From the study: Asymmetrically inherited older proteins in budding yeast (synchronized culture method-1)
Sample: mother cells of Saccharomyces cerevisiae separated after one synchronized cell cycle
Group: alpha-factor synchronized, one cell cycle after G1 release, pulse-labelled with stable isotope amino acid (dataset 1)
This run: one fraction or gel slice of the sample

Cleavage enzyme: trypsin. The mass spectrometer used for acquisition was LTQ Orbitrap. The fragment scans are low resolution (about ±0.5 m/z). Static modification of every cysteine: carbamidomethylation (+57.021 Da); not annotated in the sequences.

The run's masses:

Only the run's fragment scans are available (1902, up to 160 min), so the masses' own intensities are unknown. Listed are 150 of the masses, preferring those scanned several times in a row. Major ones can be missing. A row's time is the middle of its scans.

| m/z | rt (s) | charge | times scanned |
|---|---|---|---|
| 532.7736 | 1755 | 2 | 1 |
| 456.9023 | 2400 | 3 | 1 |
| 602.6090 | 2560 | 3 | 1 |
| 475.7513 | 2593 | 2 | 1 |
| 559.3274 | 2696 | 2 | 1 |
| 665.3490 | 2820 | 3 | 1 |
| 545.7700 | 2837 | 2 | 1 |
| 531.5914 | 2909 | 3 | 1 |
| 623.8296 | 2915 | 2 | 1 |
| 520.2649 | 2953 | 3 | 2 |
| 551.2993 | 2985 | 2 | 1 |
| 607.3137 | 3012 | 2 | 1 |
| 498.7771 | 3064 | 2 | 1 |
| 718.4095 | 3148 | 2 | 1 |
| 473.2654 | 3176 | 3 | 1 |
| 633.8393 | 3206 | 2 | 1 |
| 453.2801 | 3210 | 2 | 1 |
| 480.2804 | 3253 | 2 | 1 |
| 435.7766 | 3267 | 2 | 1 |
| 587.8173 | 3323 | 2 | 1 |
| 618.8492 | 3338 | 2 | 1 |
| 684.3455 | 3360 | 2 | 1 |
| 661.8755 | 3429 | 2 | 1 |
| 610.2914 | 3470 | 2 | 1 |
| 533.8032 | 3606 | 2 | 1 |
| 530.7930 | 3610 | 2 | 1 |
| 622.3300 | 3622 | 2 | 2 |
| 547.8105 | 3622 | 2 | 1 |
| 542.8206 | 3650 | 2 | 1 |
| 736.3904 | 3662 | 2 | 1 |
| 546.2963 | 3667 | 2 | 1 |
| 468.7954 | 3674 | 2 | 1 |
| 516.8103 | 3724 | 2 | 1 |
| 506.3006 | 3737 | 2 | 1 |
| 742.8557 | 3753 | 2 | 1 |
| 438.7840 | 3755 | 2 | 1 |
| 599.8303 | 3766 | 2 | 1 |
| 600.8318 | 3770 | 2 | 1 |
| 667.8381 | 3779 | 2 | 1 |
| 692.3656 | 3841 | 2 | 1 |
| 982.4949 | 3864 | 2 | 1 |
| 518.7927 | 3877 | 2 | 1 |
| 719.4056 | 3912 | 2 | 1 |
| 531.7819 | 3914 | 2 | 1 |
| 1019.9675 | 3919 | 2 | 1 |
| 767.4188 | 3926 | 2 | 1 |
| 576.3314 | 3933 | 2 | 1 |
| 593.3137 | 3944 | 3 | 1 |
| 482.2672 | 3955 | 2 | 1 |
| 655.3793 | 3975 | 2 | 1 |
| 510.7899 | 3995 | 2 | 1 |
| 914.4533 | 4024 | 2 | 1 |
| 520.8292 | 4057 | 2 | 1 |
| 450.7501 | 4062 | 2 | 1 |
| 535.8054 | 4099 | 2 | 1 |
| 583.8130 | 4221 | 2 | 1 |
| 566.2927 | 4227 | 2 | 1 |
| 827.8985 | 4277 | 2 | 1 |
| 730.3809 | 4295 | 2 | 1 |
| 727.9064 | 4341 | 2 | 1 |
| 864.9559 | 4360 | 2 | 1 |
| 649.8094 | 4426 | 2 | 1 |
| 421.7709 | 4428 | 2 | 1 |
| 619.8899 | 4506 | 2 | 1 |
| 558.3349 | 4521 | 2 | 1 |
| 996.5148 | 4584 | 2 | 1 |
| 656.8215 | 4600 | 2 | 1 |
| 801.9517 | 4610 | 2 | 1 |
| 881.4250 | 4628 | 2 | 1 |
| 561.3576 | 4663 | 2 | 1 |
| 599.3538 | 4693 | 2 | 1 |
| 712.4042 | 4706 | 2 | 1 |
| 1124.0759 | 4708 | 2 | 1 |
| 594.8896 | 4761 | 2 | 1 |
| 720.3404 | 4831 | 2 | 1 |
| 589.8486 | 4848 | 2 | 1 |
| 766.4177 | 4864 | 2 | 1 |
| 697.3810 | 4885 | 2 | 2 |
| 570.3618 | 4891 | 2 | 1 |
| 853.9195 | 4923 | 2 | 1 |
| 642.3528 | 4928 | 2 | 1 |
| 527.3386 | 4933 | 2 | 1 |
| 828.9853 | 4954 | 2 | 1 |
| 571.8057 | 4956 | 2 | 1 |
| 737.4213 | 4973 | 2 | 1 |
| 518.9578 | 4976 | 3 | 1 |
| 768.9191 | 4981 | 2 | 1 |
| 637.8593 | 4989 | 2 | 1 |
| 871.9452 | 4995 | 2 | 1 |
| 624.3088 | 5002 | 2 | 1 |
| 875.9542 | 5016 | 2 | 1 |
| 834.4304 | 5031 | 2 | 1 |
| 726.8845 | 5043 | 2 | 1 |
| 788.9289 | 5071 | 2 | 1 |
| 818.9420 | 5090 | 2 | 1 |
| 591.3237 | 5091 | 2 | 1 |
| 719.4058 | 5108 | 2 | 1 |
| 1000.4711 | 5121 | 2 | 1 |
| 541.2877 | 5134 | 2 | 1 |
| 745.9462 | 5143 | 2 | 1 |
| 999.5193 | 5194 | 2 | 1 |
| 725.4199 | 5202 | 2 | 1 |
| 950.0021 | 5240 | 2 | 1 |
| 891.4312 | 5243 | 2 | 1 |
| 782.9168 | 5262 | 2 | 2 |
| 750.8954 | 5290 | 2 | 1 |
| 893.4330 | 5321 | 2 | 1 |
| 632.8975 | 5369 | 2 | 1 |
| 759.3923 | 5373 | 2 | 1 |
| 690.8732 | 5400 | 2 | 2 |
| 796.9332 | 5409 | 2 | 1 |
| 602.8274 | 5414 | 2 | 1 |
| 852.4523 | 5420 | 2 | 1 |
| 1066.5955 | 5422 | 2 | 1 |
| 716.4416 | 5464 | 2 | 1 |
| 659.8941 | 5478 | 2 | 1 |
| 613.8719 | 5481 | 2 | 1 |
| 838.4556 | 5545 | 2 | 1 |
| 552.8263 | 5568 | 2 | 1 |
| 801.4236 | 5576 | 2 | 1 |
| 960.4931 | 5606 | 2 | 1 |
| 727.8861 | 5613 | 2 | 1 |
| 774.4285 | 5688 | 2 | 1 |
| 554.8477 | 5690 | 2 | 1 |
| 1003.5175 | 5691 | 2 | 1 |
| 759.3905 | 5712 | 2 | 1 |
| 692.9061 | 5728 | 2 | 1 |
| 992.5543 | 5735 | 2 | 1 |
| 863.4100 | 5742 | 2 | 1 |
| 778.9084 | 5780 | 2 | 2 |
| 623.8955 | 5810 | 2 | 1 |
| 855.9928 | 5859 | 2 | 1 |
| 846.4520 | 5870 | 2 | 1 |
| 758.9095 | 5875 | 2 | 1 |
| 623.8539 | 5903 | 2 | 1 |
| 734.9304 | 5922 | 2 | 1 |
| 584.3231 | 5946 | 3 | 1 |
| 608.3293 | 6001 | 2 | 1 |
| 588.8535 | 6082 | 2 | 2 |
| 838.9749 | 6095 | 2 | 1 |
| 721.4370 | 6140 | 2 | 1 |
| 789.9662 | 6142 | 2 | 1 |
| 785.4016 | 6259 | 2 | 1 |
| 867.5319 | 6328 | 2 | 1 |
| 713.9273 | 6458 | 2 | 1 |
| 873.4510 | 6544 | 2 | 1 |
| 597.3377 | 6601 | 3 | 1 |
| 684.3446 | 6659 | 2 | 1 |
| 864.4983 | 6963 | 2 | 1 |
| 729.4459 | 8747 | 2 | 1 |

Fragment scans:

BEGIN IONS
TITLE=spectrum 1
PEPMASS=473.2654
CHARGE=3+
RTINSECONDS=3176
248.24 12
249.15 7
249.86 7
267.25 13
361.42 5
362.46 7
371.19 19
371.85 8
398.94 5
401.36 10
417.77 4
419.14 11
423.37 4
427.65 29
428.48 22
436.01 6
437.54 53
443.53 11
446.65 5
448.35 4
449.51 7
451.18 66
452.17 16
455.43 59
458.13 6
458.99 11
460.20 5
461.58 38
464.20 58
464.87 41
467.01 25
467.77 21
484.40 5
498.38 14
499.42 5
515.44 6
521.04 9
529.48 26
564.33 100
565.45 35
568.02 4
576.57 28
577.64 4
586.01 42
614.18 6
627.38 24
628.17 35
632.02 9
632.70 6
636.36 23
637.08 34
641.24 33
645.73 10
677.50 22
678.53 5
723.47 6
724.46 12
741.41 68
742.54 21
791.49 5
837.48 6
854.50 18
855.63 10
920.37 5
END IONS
Top hit: HEAIILNEHLTK, 99%
From: GRIP domain-containing protein RUD3 (RUD3, Q12234)
Interpreted peaks:
y2 248.24
y4²⁺ 249.86
b2 267.25
y3 361.42
y6²⁺ 371.19
y7²⁺ or y11³⁺ 427.65
b4 451.18
b4 iso1 452.17
y8²⁺ 484.40
y4 498.38
y4 iso1 499.42
b9²⁺ 529.48
b5 564.33
b5 iso1 565.45
y10²⁺ 576.57
b10²⁺ 586.01
y5 627.38
y11-H2O²⁺ 632.02
b11²⁺ 636.36
y11²⁺ 641.24
b6 677.50
b6 iso1 678.53
y6 741.41
y6 iso1 742.54
b7 791.49
y7-NH3 837.48
y7 854.50
y7 iso1 855.63
b8 920.37

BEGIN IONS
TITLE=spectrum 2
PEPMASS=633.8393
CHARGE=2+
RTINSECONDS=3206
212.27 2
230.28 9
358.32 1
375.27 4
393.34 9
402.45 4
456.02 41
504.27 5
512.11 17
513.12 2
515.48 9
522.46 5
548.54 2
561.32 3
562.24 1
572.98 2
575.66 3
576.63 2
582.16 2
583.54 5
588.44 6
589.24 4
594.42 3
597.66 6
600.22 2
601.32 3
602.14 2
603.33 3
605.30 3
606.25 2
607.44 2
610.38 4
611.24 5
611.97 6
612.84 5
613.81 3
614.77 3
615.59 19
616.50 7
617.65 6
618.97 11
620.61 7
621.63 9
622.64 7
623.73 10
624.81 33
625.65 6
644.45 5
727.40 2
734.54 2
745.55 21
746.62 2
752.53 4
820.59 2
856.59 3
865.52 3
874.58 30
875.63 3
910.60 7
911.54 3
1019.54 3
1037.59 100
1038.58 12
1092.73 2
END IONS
Top hit: TKYETELNLR, 99%
From: Keratin, type I cytoskeletal 14 (KRT14, P02533, Homo sapiens) (or a close relative), a common contaminant
Interpreted peaks:
b2-H2O 212.27
b2 230.28
b3-H2O 375.27
b3 393.34
y3 402.45
b4-H2O 504.27
y4 515.48
b4 522.46
y9²⁺ 583.54
p-H2O²⁺ 624.81
y5 644.45
y6 745.55
y6 iso1 746.62
b6 752.53
y7-H2O 856.59
b7 865.52
y7 874.58
y7 iso1 875.63
y8-H2O 1019.54
y8 1037.59
y8 iso1 1038.58
b9 1092.73

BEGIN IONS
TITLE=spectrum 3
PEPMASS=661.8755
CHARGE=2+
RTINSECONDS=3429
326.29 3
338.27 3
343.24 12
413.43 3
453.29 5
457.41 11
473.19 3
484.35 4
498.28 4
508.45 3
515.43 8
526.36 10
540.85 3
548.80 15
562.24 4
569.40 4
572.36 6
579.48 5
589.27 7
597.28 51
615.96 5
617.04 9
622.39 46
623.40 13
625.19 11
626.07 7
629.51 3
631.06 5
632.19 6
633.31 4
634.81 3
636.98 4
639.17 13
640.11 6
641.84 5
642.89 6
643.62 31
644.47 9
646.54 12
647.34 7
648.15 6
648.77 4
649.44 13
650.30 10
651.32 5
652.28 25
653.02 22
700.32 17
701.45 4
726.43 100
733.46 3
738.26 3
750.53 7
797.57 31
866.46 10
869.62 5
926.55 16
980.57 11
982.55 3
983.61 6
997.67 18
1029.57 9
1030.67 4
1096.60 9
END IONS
Top hit: LIVAEAPTANPAR, 99%
From: Mitochondrial nuclease (NUC1, P08466)
Interpreted peaks:
b3 326.29
y3 343.24
y4 457.41
a5 498.28
b5-H2O 508.45
b5 526.36
y11²⁺ 548.80
a6 569.40
b6-H2O 579.48
b6 597.28
y6 629.51
p-H2O²⁺ 653.02
y7 726.43
y8 797.57
b9 866.46
y9 926.55
b10 980.57
y10 997.67
y11 1096.60

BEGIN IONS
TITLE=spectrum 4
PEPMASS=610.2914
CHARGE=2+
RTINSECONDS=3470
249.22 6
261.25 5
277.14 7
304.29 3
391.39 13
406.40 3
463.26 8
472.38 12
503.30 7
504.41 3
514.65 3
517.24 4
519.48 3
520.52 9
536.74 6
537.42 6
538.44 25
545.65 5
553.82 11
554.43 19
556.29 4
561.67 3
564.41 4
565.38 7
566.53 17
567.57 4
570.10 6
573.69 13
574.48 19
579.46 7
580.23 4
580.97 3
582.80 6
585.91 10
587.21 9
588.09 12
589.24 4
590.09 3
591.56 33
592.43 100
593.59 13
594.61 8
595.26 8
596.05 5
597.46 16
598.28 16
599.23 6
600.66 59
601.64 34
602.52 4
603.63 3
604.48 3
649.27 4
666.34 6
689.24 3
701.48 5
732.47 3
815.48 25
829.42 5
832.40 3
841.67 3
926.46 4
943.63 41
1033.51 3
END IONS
Top hit: IYQNFYSER, 99%
From: Transcriptional regulatory protein SDS3 (SDS3, P40505)
Interpreted peaks:
a2 249.22
y2 304.29
y3 391.39
y7²⁺ 472.38
b4 519.48
y4-NH3 537.42
y8²⁺ 553.82
y4 554.43
y5 701.48
y6 815.48
y7-NH3 926.46
y7 943.63

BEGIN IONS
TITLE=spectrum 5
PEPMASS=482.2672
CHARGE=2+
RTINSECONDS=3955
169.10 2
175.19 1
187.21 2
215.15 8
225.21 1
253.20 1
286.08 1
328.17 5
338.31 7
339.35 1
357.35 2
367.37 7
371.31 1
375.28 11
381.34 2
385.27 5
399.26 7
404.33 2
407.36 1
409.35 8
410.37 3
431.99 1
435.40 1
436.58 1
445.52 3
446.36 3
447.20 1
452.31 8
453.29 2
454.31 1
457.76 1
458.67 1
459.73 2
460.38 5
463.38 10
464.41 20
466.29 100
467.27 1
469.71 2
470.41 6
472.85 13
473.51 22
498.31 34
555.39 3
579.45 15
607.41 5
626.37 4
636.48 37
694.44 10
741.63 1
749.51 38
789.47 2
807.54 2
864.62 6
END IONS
Top hit: VDLGIGAYR, 99%
From: Aspartate aminotransferase, cytoplasmic (AAT2, P23542)
Interpreted peaks:
a2 187.21
b2 215.15
b3 328.17
y2 338.31
a4 357.35
b4-H2O 367.37
y7²⁺ 375.28
b4 385.27
y3 409.35
y3 iso1 410.37
y4 466.29
y4 iso1 467.27
a5 470.41
p-H2O²⁺ 473.51
b5 498.31
b6 555.39
y5 579.45
b7 626.37
y6 636.48
y7 749.51
b8 789.47
y8 864.62

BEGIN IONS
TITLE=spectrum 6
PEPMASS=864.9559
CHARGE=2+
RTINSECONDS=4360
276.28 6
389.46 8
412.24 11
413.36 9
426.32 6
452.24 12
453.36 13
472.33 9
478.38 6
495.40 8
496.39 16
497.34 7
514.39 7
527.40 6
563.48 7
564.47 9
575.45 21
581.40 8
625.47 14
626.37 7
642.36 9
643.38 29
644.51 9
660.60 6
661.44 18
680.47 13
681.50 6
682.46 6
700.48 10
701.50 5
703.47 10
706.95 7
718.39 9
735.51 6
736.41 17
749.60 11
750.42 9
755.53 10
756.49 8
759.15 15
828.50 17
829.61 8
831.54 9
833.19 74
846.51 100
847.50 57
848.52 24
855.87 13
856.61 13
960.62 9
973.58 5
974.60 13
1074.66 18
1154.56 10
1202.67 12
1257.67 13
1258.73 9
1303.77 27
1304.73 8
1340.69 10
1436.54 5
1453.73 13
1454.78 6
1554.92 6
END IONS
Top hit: LVNVTQNEQQWITR, 99%
From: Signal recognition particle subunit SRP68 (SRP68, P38687)
Interpreted peaks:
y2 276.28
y3 389.46
b4 426.32
b5 527.40
y4 575.45
y10-H2O²⁺ 643.38
y5 703.47
y12²⁺ 759.15
y6 831.54
p-H2O²⁺ 855.87
y7 960.62
y8 1074.66
b10 1154.56
y9 1202.67
y10 1303.77
y10 iso1 1304.73
b11 1340.69
b12 1453.73
b12 iso1 1454.78
b13 1554.92

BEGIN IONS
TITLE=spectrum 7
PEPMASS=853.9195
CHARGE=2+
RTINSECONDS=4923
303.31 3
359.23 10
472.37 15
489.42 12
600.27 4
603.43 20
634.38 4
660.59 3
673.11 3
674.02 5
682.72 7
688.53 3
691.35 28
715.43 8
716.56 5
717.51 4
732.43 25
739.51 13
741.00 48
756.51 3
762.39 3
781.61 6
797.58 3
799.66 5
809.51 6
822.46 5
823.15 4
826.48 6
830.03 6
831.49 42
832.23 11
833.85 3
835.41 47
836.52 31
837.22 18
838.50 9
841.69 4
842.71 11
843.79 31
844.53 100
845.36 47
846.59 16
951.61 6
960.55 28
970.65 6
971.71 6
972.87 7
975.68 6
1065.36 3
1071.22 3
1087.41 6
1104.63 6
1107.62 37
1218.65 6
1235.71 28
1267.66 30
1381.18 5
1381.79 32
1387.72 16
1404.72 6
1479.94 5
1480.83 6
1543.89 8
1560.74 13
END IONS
Top hit: ILVNCFNNENWGVK, 99%
From: Protein DOA1 (DOA1, P36037)
Interpreted peaks:
y3 303.31
y4-NH3 472.37
y4 489.42
b5 600.27
y5 603.43
y10²⁺ 634.38
y11²⁺ 691.35
y6-NH3 715.43
y6-NH3 iso1 716.56
y6 732.43
y12²⁺ 741.00
y13²⁺ 797.58
y8 960.55
b8 975.68
b9 1104.63
y9 1107.62
b10 1218.65
y10 1267.66
y11 1381.79
b11-NH3 1387.72
b11 1404.72
y12 1480.83
b13-NH3 1543.89
b13 1560.74

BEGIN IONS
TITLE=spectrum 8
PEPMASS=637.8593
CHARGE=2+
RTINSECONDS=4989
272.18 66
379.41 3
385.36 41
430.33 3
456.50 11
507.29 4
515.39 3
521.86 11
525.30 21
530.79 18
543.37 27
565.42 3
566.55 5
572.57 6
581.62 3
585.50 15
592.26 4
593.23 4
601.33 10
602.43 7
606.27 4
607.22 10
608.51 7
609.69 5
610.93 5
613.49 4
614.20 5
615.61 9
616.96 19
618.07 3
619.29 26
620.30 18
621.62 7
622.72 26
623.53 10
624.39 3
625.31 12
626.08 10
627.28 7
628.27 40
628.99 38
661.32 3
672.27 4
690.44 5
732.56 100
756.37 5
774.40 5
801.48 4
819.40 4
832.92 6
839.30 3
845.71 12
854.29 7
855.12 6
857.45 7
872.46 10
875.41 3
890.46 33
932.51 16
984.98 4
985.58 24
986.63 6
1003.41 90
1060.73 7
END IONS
Top hit: ITQSIFEAIPR, 99%
From: Protein DOP1 (DOP1, Q03921)
Interpreted peaks:
y2 272.18
y3 385.36
b4 430.33
y4 456.50
a5 515.39
y9-H2O²⁺ 521.86
b5-H2O 525.30
y9²⁺ 530.79
b5 543.37
y5 585.50
p-H2O²⁺ 628.99
b6 690.44
y6 732.56
b7-H2O 801.48
b7 819.40
y7 845.71
b8-H2O 872.46
b8 890.46
y8 932.51
b9-H2O 985.58
b9 1003.41
y9 1060.73

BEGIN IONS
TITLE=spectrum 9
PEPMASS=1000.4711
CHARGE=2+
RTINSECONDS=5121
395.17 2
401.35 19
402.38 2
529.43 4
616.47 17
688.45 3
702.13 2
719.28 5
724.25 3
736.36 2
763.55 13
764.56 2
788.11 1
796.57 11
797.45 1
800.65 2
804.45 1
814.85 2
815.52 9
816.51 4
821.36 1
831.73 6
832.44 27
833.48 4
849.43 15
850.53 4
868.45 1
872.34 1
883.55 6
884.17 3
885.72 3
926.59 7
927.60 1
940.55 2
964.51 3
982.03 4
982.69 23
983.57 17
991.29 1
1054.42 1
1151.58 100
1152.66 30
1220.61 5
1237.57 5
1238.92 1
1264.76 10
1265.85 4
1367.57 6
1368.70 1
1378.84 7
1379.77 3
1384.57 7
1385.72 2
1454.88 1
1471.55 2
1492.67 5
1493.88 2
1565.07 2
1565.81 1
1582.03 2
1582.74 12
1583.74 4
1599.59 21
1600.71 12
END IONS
Top hit: YACLNNLPQYFSQPER, 99%
From: Importin beta SMX1 (SXM1, Q04175)
Interpreted peaks:
y3 401.35
y3 iso1 402.38
y4 529.43
y5 616.47
b6-NH3 719.28
b6 736.36
y6 763.55
y6 iso1 764.56
b7-NH3 832.44
b7-NH3 iso1 833.48
b7 849.43
b7 iso1 850.53
y14²⁺ 883.55
y7 926.59
y7 iso1 927.60
y9 1151.58
y9 iso1 1152.66
b10-NH3 1220.61
b10 1237.57
y10 1264.76
y10 iso1 1265.85
b11-NH3 1367.57
b11-NH3 iso1 1368.70
y11 1378.84
y11 iso1 1379.77
b11 1384.57
b11 iso1 1385.72
y12 1492.67
b13-NH3 1582.74
b13-NH3 iso1 1583.74
b13 1599.59
b13 iso1 1600.71

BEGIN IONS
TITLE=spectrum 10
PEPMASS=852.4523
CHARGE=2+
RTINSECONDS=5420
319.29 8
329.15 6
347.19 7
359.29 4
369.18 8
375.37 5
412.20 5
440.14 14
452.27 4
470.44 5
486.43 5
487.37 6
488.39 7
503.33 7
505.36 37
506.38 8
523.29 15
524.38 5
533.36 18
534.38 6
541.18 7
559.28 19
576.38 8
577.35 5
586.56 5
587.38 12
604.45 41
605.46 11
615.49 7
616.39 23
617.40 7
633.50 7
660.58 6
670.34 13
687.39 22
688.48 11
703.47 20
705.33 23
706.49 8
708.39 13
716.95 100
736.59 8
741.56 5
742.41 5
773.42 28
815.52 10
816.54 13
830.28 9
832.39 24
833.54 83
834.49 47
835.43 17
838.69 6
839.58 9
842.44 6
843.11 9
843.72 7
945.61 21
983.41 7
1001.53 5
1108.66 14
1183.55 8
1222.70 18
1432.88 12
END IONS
Top hit: ASLPINYIESLQNNK, 99%
From: GPI transamidase component GPI17 (GPI17, Q04080)
Interpreted peaks:
b4 369.18
y3 375.37
y4-NH3 486.43
y4 503.33
y5 616.39
y5 iso1 617.40
y6 703.47
y12²⁺ 716.95
b7-H2O 741.56
b7-NH3 742.41
y13²⁺ 773.42
y7-NH3 815.52
y7 832.39
p-H2O²⁺ 843.72
y8 945.61
b9 1001.53
y9 1108.66
y10 1222.70
y12 1432.88

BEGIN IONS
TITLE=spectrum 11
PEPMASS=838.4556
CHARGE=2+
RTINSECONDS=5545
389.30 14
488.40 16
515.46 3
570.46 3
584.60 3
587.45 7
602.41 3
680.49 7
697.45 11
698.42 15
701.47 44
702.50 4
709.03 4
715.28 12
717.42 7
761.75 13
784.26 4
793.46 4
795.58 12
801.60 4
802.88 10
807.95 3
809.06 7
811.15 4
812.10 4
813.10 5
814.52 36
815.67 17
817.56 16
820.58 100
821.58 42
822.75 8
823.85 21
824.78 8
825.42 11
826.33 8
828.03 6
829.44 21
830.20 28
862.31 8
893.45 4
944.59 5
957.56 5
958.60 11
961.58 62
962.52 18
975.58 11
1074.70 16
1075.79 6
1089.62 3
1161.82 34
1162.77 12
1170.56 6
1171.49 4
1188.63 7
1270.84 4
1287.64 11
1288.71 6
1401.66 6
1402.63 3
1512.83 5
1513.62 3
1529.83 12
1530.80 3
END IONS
Top hit: LESNASLFLNVVNGAK, 99%
From: Pentafunctional AROM polypeptide (ARO1, P08566)
Interpreted peaks:
y4 389.30
y5 488.40
b5 515.46
y6-NH3 570.46
y6 587.45
b6 602.41
b7-H2O 697.45
b7-NH3 698.42
y7 701.47
y7 iso1 702.50
b7 715.28
y14²⁺ 717.42
y8 814.52
y8 iso1 815.67
p-H2O²⁺ 829.44
y9-NH3 944.59
b9-H2O 957.56
b9-NH3 958.60
y9 961.58
y9 iso1 962.52
b9 975.58
y10 1074.70
y10 iso1 1075.79
b10 1089.62
y11 1161.82
y11 iso1 1162.77
b11 1188.63
b12-NH3 1270.84
b12 1287.64
b12 iso1 1288.71
b13 1401.66
b13 iso1 1402.63
b15-NH3 1512.83
b15 1529.83
b15 iso1 1530.80

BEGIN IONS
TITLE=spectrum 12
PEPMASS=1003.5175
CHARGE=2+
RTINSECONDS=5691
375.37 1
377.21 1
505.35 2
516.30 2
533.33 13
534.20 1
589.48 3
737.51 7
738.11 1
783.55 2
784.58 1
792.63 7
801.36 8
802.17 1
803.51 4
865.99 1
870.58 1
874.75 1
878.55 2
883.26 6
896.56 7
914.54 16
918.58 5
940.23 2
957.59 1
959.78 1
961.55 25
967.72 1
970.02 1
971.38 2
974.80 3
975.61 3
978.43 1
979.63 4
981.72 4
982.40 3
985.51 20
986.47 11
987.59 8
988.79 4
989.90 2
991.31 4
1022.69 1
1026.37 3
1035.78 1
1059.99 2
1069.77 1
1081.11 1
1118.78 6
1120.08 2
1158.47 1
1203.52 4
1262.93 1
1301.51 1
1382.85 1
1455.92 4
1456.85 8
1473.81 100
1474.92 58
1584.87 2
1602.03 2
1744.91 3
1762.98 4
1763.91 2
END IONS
Top hit: AGIYQPNGSSIDTLLTMPK, 99%
From: U3 small nucleolar RNA-associated protein 22 (UTP22, P53254)
Interpreted peaks:
b5 533.33
b5 iso1 534.20
y5 589.48
y14²⁺ 737.51
b8-H2O 783.55
b8-H2O iso1 784.58
y15-H2O²⁺ 792.63
b8 801.36
b8 iso1 802.17
y7 803.51
y16²⁺ 883.26
y8 918.58
y10 1118.78
b12 1203.52
y14-H2O 1455.92
y14-NH3 1456.85
y14 1473.81
y14 iso1 1474.92
y15-NH3 1584.87
y15 1602.03
b17-H2O 1744.91
b17 1762.98
b17 iso1 1763.91

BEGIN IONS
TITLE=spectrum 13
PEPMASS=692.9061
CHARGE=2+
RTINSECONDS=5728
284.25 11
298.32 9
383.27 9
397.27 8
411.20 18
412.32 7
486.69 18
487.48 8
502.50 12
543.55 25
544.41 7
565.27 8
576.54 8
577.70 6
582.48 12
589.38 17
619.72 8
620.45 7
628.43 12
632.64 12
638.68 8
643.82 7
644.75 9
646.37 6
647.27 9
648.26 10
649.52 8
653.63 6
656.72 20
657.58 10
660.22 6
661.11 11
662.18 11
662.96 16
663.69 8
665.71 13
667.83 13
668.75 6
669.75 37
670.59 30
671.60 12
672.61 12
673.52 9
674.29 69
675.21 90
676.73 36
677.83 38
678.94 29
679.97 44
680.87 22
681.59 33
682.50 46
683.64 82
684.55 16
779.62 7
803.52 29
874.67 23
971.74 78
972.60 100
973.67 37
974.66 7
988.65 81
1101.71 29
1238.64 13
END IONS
Top hit: SPVINALTSEILK, 99%
From: Lon protease homolog, mitochondrial (PIM1, P36775)
Interpreted peaks:
b3 284.25
b4 397.27
y4 502.50
b6-NH3 565.27
b6 582.48
y5 589.38
y12²⁺ 649.52
p-H2O²⁺ 683.64
b8-NH3 779.62
y7 803.52
y8 874.67
y9 988.65
y10 1101.71
b12 1238.64

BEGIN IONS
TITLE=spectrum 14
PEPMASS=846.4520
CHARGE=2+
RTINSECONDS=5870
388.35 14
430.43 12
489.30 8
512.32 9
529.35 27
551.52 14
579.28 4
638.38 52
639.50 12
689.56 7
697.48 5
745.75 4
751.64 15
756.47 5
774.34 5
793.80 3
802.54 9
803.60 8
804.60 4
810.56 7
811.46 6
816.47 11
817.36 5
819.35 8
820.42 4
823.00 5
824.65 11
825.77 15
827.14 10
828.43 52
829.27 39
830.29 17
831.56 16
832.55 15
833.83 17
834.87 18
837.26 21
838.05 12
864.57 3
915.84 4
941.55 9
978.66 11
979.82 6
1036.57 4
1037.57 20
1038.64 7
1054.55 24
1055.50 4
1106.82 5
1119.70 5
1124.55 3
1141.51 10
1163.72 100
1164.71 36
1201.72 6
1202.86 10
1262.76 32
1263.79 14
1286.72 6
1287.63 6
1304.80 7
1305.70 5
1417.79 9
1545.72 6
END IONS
Top hit: DSNLVGQNIISYLQK, 99%
From: Coatomer subunit alpha (COP1, P53622)
Interpreted peaks:
y3 388.35
b4 430.43
b5-NH3 512.32
b5 529.35
y4 551.52
y5 638.38
y5 iso1 639.50
b7-NH3 697.48
y13²⁺ 745.75
y6 751.64
b8-H2O 810.56
b8 828.43
y7 864.57
b9 941.55
y8 978.66
y8 iso1 979.82
b10-H2O 1036.57
b10-NH3 1037.57
b10-NH3 iso1 1038.64
b10 1054.55
b10 iso1 1055.50
y9 1106.82
b11-NH3 1124.55
y10 1163.72
y10 iso1 1164.71
y11 1262.76
y11 iso1 1263.79
b12-H2O 1286.72
b12-NH3 1287.63
b12 1304.80
b12 iso1 1305.70
b13 1417.79

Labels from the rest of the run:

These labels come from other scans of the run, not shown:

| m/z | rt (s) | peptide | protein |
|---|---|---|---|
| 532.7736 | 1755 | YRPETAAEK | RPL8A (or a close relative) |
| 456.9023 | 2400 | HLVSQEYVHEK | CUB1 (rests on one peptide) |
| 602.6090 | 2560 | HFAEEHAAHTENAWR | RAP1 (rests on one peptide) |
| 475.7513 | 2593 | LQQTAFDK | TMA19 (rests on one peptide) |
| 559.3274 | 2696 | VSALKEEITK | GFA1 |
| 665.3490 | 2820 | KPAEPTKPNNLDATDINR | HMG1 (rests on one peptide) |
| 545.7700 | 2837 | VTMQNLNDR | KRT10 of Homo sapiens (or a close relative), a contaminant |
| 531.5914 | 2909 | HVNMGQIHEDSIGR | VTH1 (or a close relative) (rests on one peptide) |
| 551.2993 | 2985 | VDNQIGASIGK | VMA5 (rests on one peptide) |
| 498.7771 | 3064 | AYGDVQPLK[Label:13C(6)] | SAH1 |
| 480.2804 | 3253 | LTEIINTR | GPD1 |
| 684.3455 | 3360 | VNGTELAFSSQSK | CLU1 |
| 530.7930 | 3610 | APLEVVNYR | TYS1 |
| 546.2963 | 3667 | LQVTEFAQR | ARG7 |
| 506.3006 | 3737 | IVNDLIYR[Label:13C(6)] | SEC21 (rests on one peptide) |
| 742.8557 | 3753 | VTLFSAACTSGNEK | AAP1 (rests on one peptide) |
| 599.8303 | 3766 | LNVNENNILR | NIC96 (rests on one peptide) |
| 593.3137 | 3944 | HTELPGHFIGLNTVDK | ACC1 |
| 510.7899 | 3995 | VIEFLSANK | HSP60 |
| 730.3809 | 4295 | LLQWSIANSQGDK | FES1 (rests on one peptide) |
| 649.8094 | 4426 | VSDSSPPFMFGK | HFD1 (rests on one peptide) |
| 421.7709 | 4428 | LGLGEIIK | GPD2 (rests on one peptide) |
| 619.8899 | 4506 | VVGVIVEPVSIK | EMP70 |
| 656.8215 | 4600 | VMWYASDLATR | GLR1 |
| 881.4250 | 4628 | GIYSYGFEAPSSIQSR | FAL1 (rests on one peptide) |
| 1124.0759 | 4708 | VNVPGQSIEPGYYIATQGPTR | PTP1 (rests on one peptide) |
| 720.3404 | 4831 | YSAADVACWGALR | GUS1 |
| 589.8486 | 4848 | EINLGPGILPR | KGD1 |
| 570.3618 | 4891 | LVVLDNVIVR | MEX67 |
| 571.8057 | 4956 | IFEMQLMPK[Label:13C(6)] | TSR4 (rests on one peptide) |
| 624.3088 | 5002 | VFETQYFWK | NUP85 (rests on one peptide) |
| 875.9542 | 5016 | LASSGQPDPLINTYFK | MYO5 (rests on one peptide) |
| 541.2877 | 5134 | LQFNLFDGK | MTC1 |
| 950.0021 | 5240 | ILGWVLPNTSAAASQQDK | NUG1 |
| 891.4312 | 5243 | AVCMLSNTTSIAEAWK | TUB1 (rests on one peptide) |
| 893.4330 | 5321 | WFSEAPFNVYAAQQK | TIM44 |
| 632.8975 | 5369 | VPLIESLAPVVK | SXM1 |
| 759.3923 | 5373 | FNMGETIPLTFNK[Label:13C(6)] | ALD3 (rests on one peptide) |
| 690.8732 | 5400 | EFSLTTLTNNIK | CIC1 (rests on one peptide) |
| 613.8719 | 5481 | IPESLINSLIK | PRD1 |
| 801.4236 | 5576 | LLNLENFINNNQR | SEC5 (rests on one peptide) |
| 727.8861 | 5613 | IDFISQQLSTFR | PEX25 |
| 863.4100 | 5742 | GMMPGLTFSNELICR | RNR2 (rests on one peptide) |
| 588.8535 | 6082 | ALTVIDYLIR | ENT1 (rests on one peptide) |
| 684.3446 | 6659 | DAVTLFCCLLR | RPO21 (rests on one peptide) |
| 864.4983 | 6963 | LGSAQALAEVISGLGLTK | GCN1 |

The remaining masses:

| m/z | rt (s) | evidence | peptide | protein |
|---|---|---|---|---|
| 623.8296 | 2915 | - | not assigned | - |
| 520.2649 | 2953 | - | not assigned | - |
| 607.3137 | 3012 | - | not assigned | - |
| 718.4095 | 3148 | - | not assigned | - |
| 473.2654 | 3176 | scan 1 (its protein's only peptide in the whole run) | HEAIILNEHLTK | RUD3 (rests on one peptide) |
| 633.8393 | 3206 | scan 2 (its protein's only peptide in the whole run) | TKYETELNLR | KRT14 of Homo sapiens (or a close relative), a contaminant (rests on one peptide) |
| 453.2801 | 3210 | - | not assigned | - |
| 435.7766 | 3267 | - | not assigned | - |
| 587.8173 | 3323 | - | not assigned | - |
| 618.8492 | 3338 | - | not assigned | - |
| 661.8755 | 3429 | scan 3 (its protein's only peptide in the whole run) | LIVAEAPTANPAR | NUC1 (rests on one peptide) |
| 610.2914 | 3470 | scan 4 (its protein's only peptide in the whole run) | IYQNFYSER | SDS3 (rests on one peptide) |
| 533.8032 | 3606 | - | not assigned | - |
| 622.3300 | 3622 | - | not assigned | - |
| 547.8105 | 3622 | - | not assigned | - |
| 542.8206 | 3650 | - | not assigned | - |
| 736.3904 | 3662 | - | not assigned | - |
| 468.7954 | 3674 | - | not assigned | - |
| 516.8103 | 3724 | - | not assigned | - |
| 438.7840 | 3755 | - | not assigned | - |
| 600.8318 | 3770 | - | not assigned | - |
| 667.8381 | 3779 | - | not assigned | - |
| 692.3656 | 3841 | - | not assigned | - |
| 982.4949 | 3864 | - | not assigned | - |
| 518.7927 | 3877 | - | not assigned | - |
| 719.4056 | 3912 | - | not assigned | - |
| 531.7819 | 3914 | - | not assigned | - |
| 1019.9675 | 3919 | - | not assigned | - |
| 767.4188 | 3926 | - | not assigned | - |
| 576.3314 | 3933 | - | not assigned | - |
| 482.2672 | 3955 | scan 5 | VDLGIGAYR | AAT2 |
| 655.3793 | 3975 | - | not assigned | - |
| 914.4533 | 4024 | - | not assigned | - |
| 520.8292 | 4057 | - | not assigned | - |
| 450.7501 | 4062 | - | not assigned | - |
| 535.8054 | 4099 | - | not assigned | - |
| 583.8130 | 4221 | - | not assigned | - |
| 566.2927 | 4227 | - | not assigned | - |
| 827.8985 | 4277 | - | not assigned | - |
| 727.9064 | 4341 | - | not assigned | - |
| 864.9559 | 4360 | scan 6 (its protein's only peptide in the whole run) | LVNVTQNEQQWITR | SRP68 (rests on one peptide) |
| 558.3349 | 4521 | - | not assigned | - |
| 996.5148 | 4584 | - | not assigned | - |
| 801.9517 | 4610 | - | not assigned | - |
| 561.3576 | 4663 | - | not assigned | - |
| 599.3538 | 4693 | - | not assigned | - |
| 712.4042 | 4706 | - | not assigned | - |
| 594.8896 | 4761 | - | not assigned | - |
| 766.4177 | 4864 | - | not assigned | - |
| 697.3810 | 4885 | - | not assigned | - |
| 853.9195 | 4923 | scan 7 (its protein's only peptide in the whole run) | ILVNCFNNENWGVK | DOA1 (rests on one peptide) |
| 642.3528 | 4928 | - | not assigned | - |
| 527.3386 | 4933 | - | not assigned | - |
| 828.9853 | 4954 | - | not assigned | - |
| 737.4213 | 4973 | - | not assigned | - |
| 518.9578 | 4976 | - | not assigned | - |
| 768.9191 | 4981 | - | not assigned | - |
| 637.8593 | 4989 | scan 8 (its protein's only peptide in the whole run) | ITQSIFEAIPR | DOP1 (rests on one peptide) |
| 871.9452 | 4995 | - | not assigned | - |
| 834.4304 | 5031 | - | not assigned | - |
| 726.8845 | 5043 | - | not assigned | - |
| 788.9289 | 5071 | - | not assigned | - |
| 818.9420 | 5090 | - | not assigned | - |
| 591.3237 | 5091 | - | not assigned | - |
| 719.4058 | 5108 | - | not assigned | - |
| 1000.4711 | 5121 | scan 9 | YACLNNLPQYFSQPER | SXM1 |
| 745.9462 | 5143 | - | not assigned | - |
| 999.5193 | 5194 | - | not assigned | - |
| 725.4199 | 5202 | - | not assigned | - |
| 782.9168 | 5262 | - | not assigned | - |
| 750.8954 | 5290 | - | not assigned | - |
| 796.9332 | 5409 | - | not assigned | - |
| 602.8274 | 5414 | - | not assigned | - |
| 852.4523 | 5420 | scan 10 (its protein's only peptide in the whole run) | ASLPINYIESLQNNK | GPI17 (rests on one peptide) |
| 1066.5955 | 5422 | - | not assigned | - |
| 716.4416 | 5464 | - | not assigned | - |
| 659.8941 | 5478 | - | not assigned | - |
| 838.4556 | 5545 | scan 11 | LESNASLFLNVVNGAK | ARO1 |
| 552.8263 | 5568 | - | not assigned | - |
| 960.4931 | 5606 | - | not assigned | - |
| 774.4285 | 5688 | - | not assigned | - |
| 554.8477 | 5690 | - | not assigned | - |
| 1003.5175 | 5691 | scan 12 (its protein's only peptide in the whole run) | AGIYQPNGSSIDTLLTMPK | UTP22 (rests on one peptide) |
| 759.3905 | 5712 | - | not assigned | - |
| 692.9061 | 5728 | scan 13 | SPVINALTSEILK | PIM1 |
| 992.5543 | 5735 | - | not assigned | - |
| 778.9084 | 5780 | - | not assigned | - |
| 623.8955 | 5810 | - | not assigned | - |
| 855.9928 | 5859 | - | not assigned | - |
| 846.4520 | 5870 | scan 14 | DSNLVGQNIISYLQK | COP1 |
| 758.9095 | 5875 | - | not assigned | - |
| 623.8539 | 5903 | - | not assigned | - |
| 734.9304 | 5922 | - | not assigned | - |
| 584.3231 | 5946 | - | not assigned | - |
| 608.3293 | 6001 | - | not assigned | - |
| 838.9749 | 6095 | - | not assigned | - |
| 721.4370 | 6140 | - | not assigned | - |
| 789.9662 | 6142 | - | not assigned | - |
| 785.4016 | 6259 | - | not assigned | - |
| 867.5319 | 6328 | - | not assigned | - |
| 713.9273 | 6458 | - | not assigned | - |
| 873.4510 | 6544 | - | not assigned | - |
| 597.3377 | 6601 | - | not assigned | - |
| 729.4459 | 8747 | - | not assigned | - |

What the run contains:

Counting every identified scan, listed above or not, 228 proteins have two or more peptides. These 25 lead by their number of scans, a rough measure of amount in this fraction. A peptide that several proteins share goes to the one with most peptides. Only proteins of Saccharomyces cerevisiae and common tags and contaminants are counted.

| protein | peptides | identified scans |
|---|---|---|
| Enolase 2 (ENO2, P00925) (or a close relative) | 2 | 36 |
| Phosphoglycerate kinase (PGK1, P00560) | 2 | 14 |
| Elongation factor 1-alpha (TEF1, P02994) | 4 | 12 |
| Multifunctional protein URA2 (URA2, P07259) | 10 | 11 |
| Heat shock protein SSA1 (SSA1, P10591) | 8 | 11 |
| Elongation factor 2 (EFT1, P32324) | 8 | 10 |
| Pyruvate kinase 1 (CDC19, P00549) | 8 | 10 |
| Elongation factor 3A (YEF3, P16521) | 8 | 9 |
| S-adenosylmethionine synthase 2 (SAM2, P19358) | 4 | 9 |
| Acetyl-CoA carboxylase (ACC1, Q00955) | 8 | 8 |
| ATP synthase subunit beta, mitochondrial (ATP2, P00830) | 7 | 8 |
| Ribosome-associated molecular chaperone SSB2 (SSB2, P40150) | 5 | 8 |
| Pyruvate decarboxylase isozyme 1 (PDC1, P06169) | 4 | 8 |
| Large ribosomal subunit protein uL14A (RPL23A, P0CX41) | 2 | 8 |
| eIF-2-alpha kinase activator GCN1 (GCN1, P33892) | 7 | 7 |
| Fatty acid synthase subunit alpha (FAS2, P19097) | 6 | 7 |
| Fructose-bisphosphate aldolase (FBA1, P14540) | 4 | 7 |
| Cystathionine beta-synthase (CYS4, P32582) | 6 | 6 |
| Heat shock protein 104 (HSP104, P31539) | 6 | 6 |
| 3-isopropylmalate dehydratase (LEU1, P07264) | 5 | 6 |
| Coatomer subunit alpha (COP1, P53622) | 5 | 6 |
| Lysine--tRNA ligase, cytoplasmic (KRS1, P15180) | 5 | 6 |
| Adenosylhomocysteinase (SAH1, P39954) | 5 | 6 |
| ATP-dependent molecular chaperone HSP82 (HSP82, P02829) (or a close relative) | 5 | 6 |
| Magnesium-activated aldehyde dehydrogenase, cytosolic (ALD6, P54115) | 5 | 6 |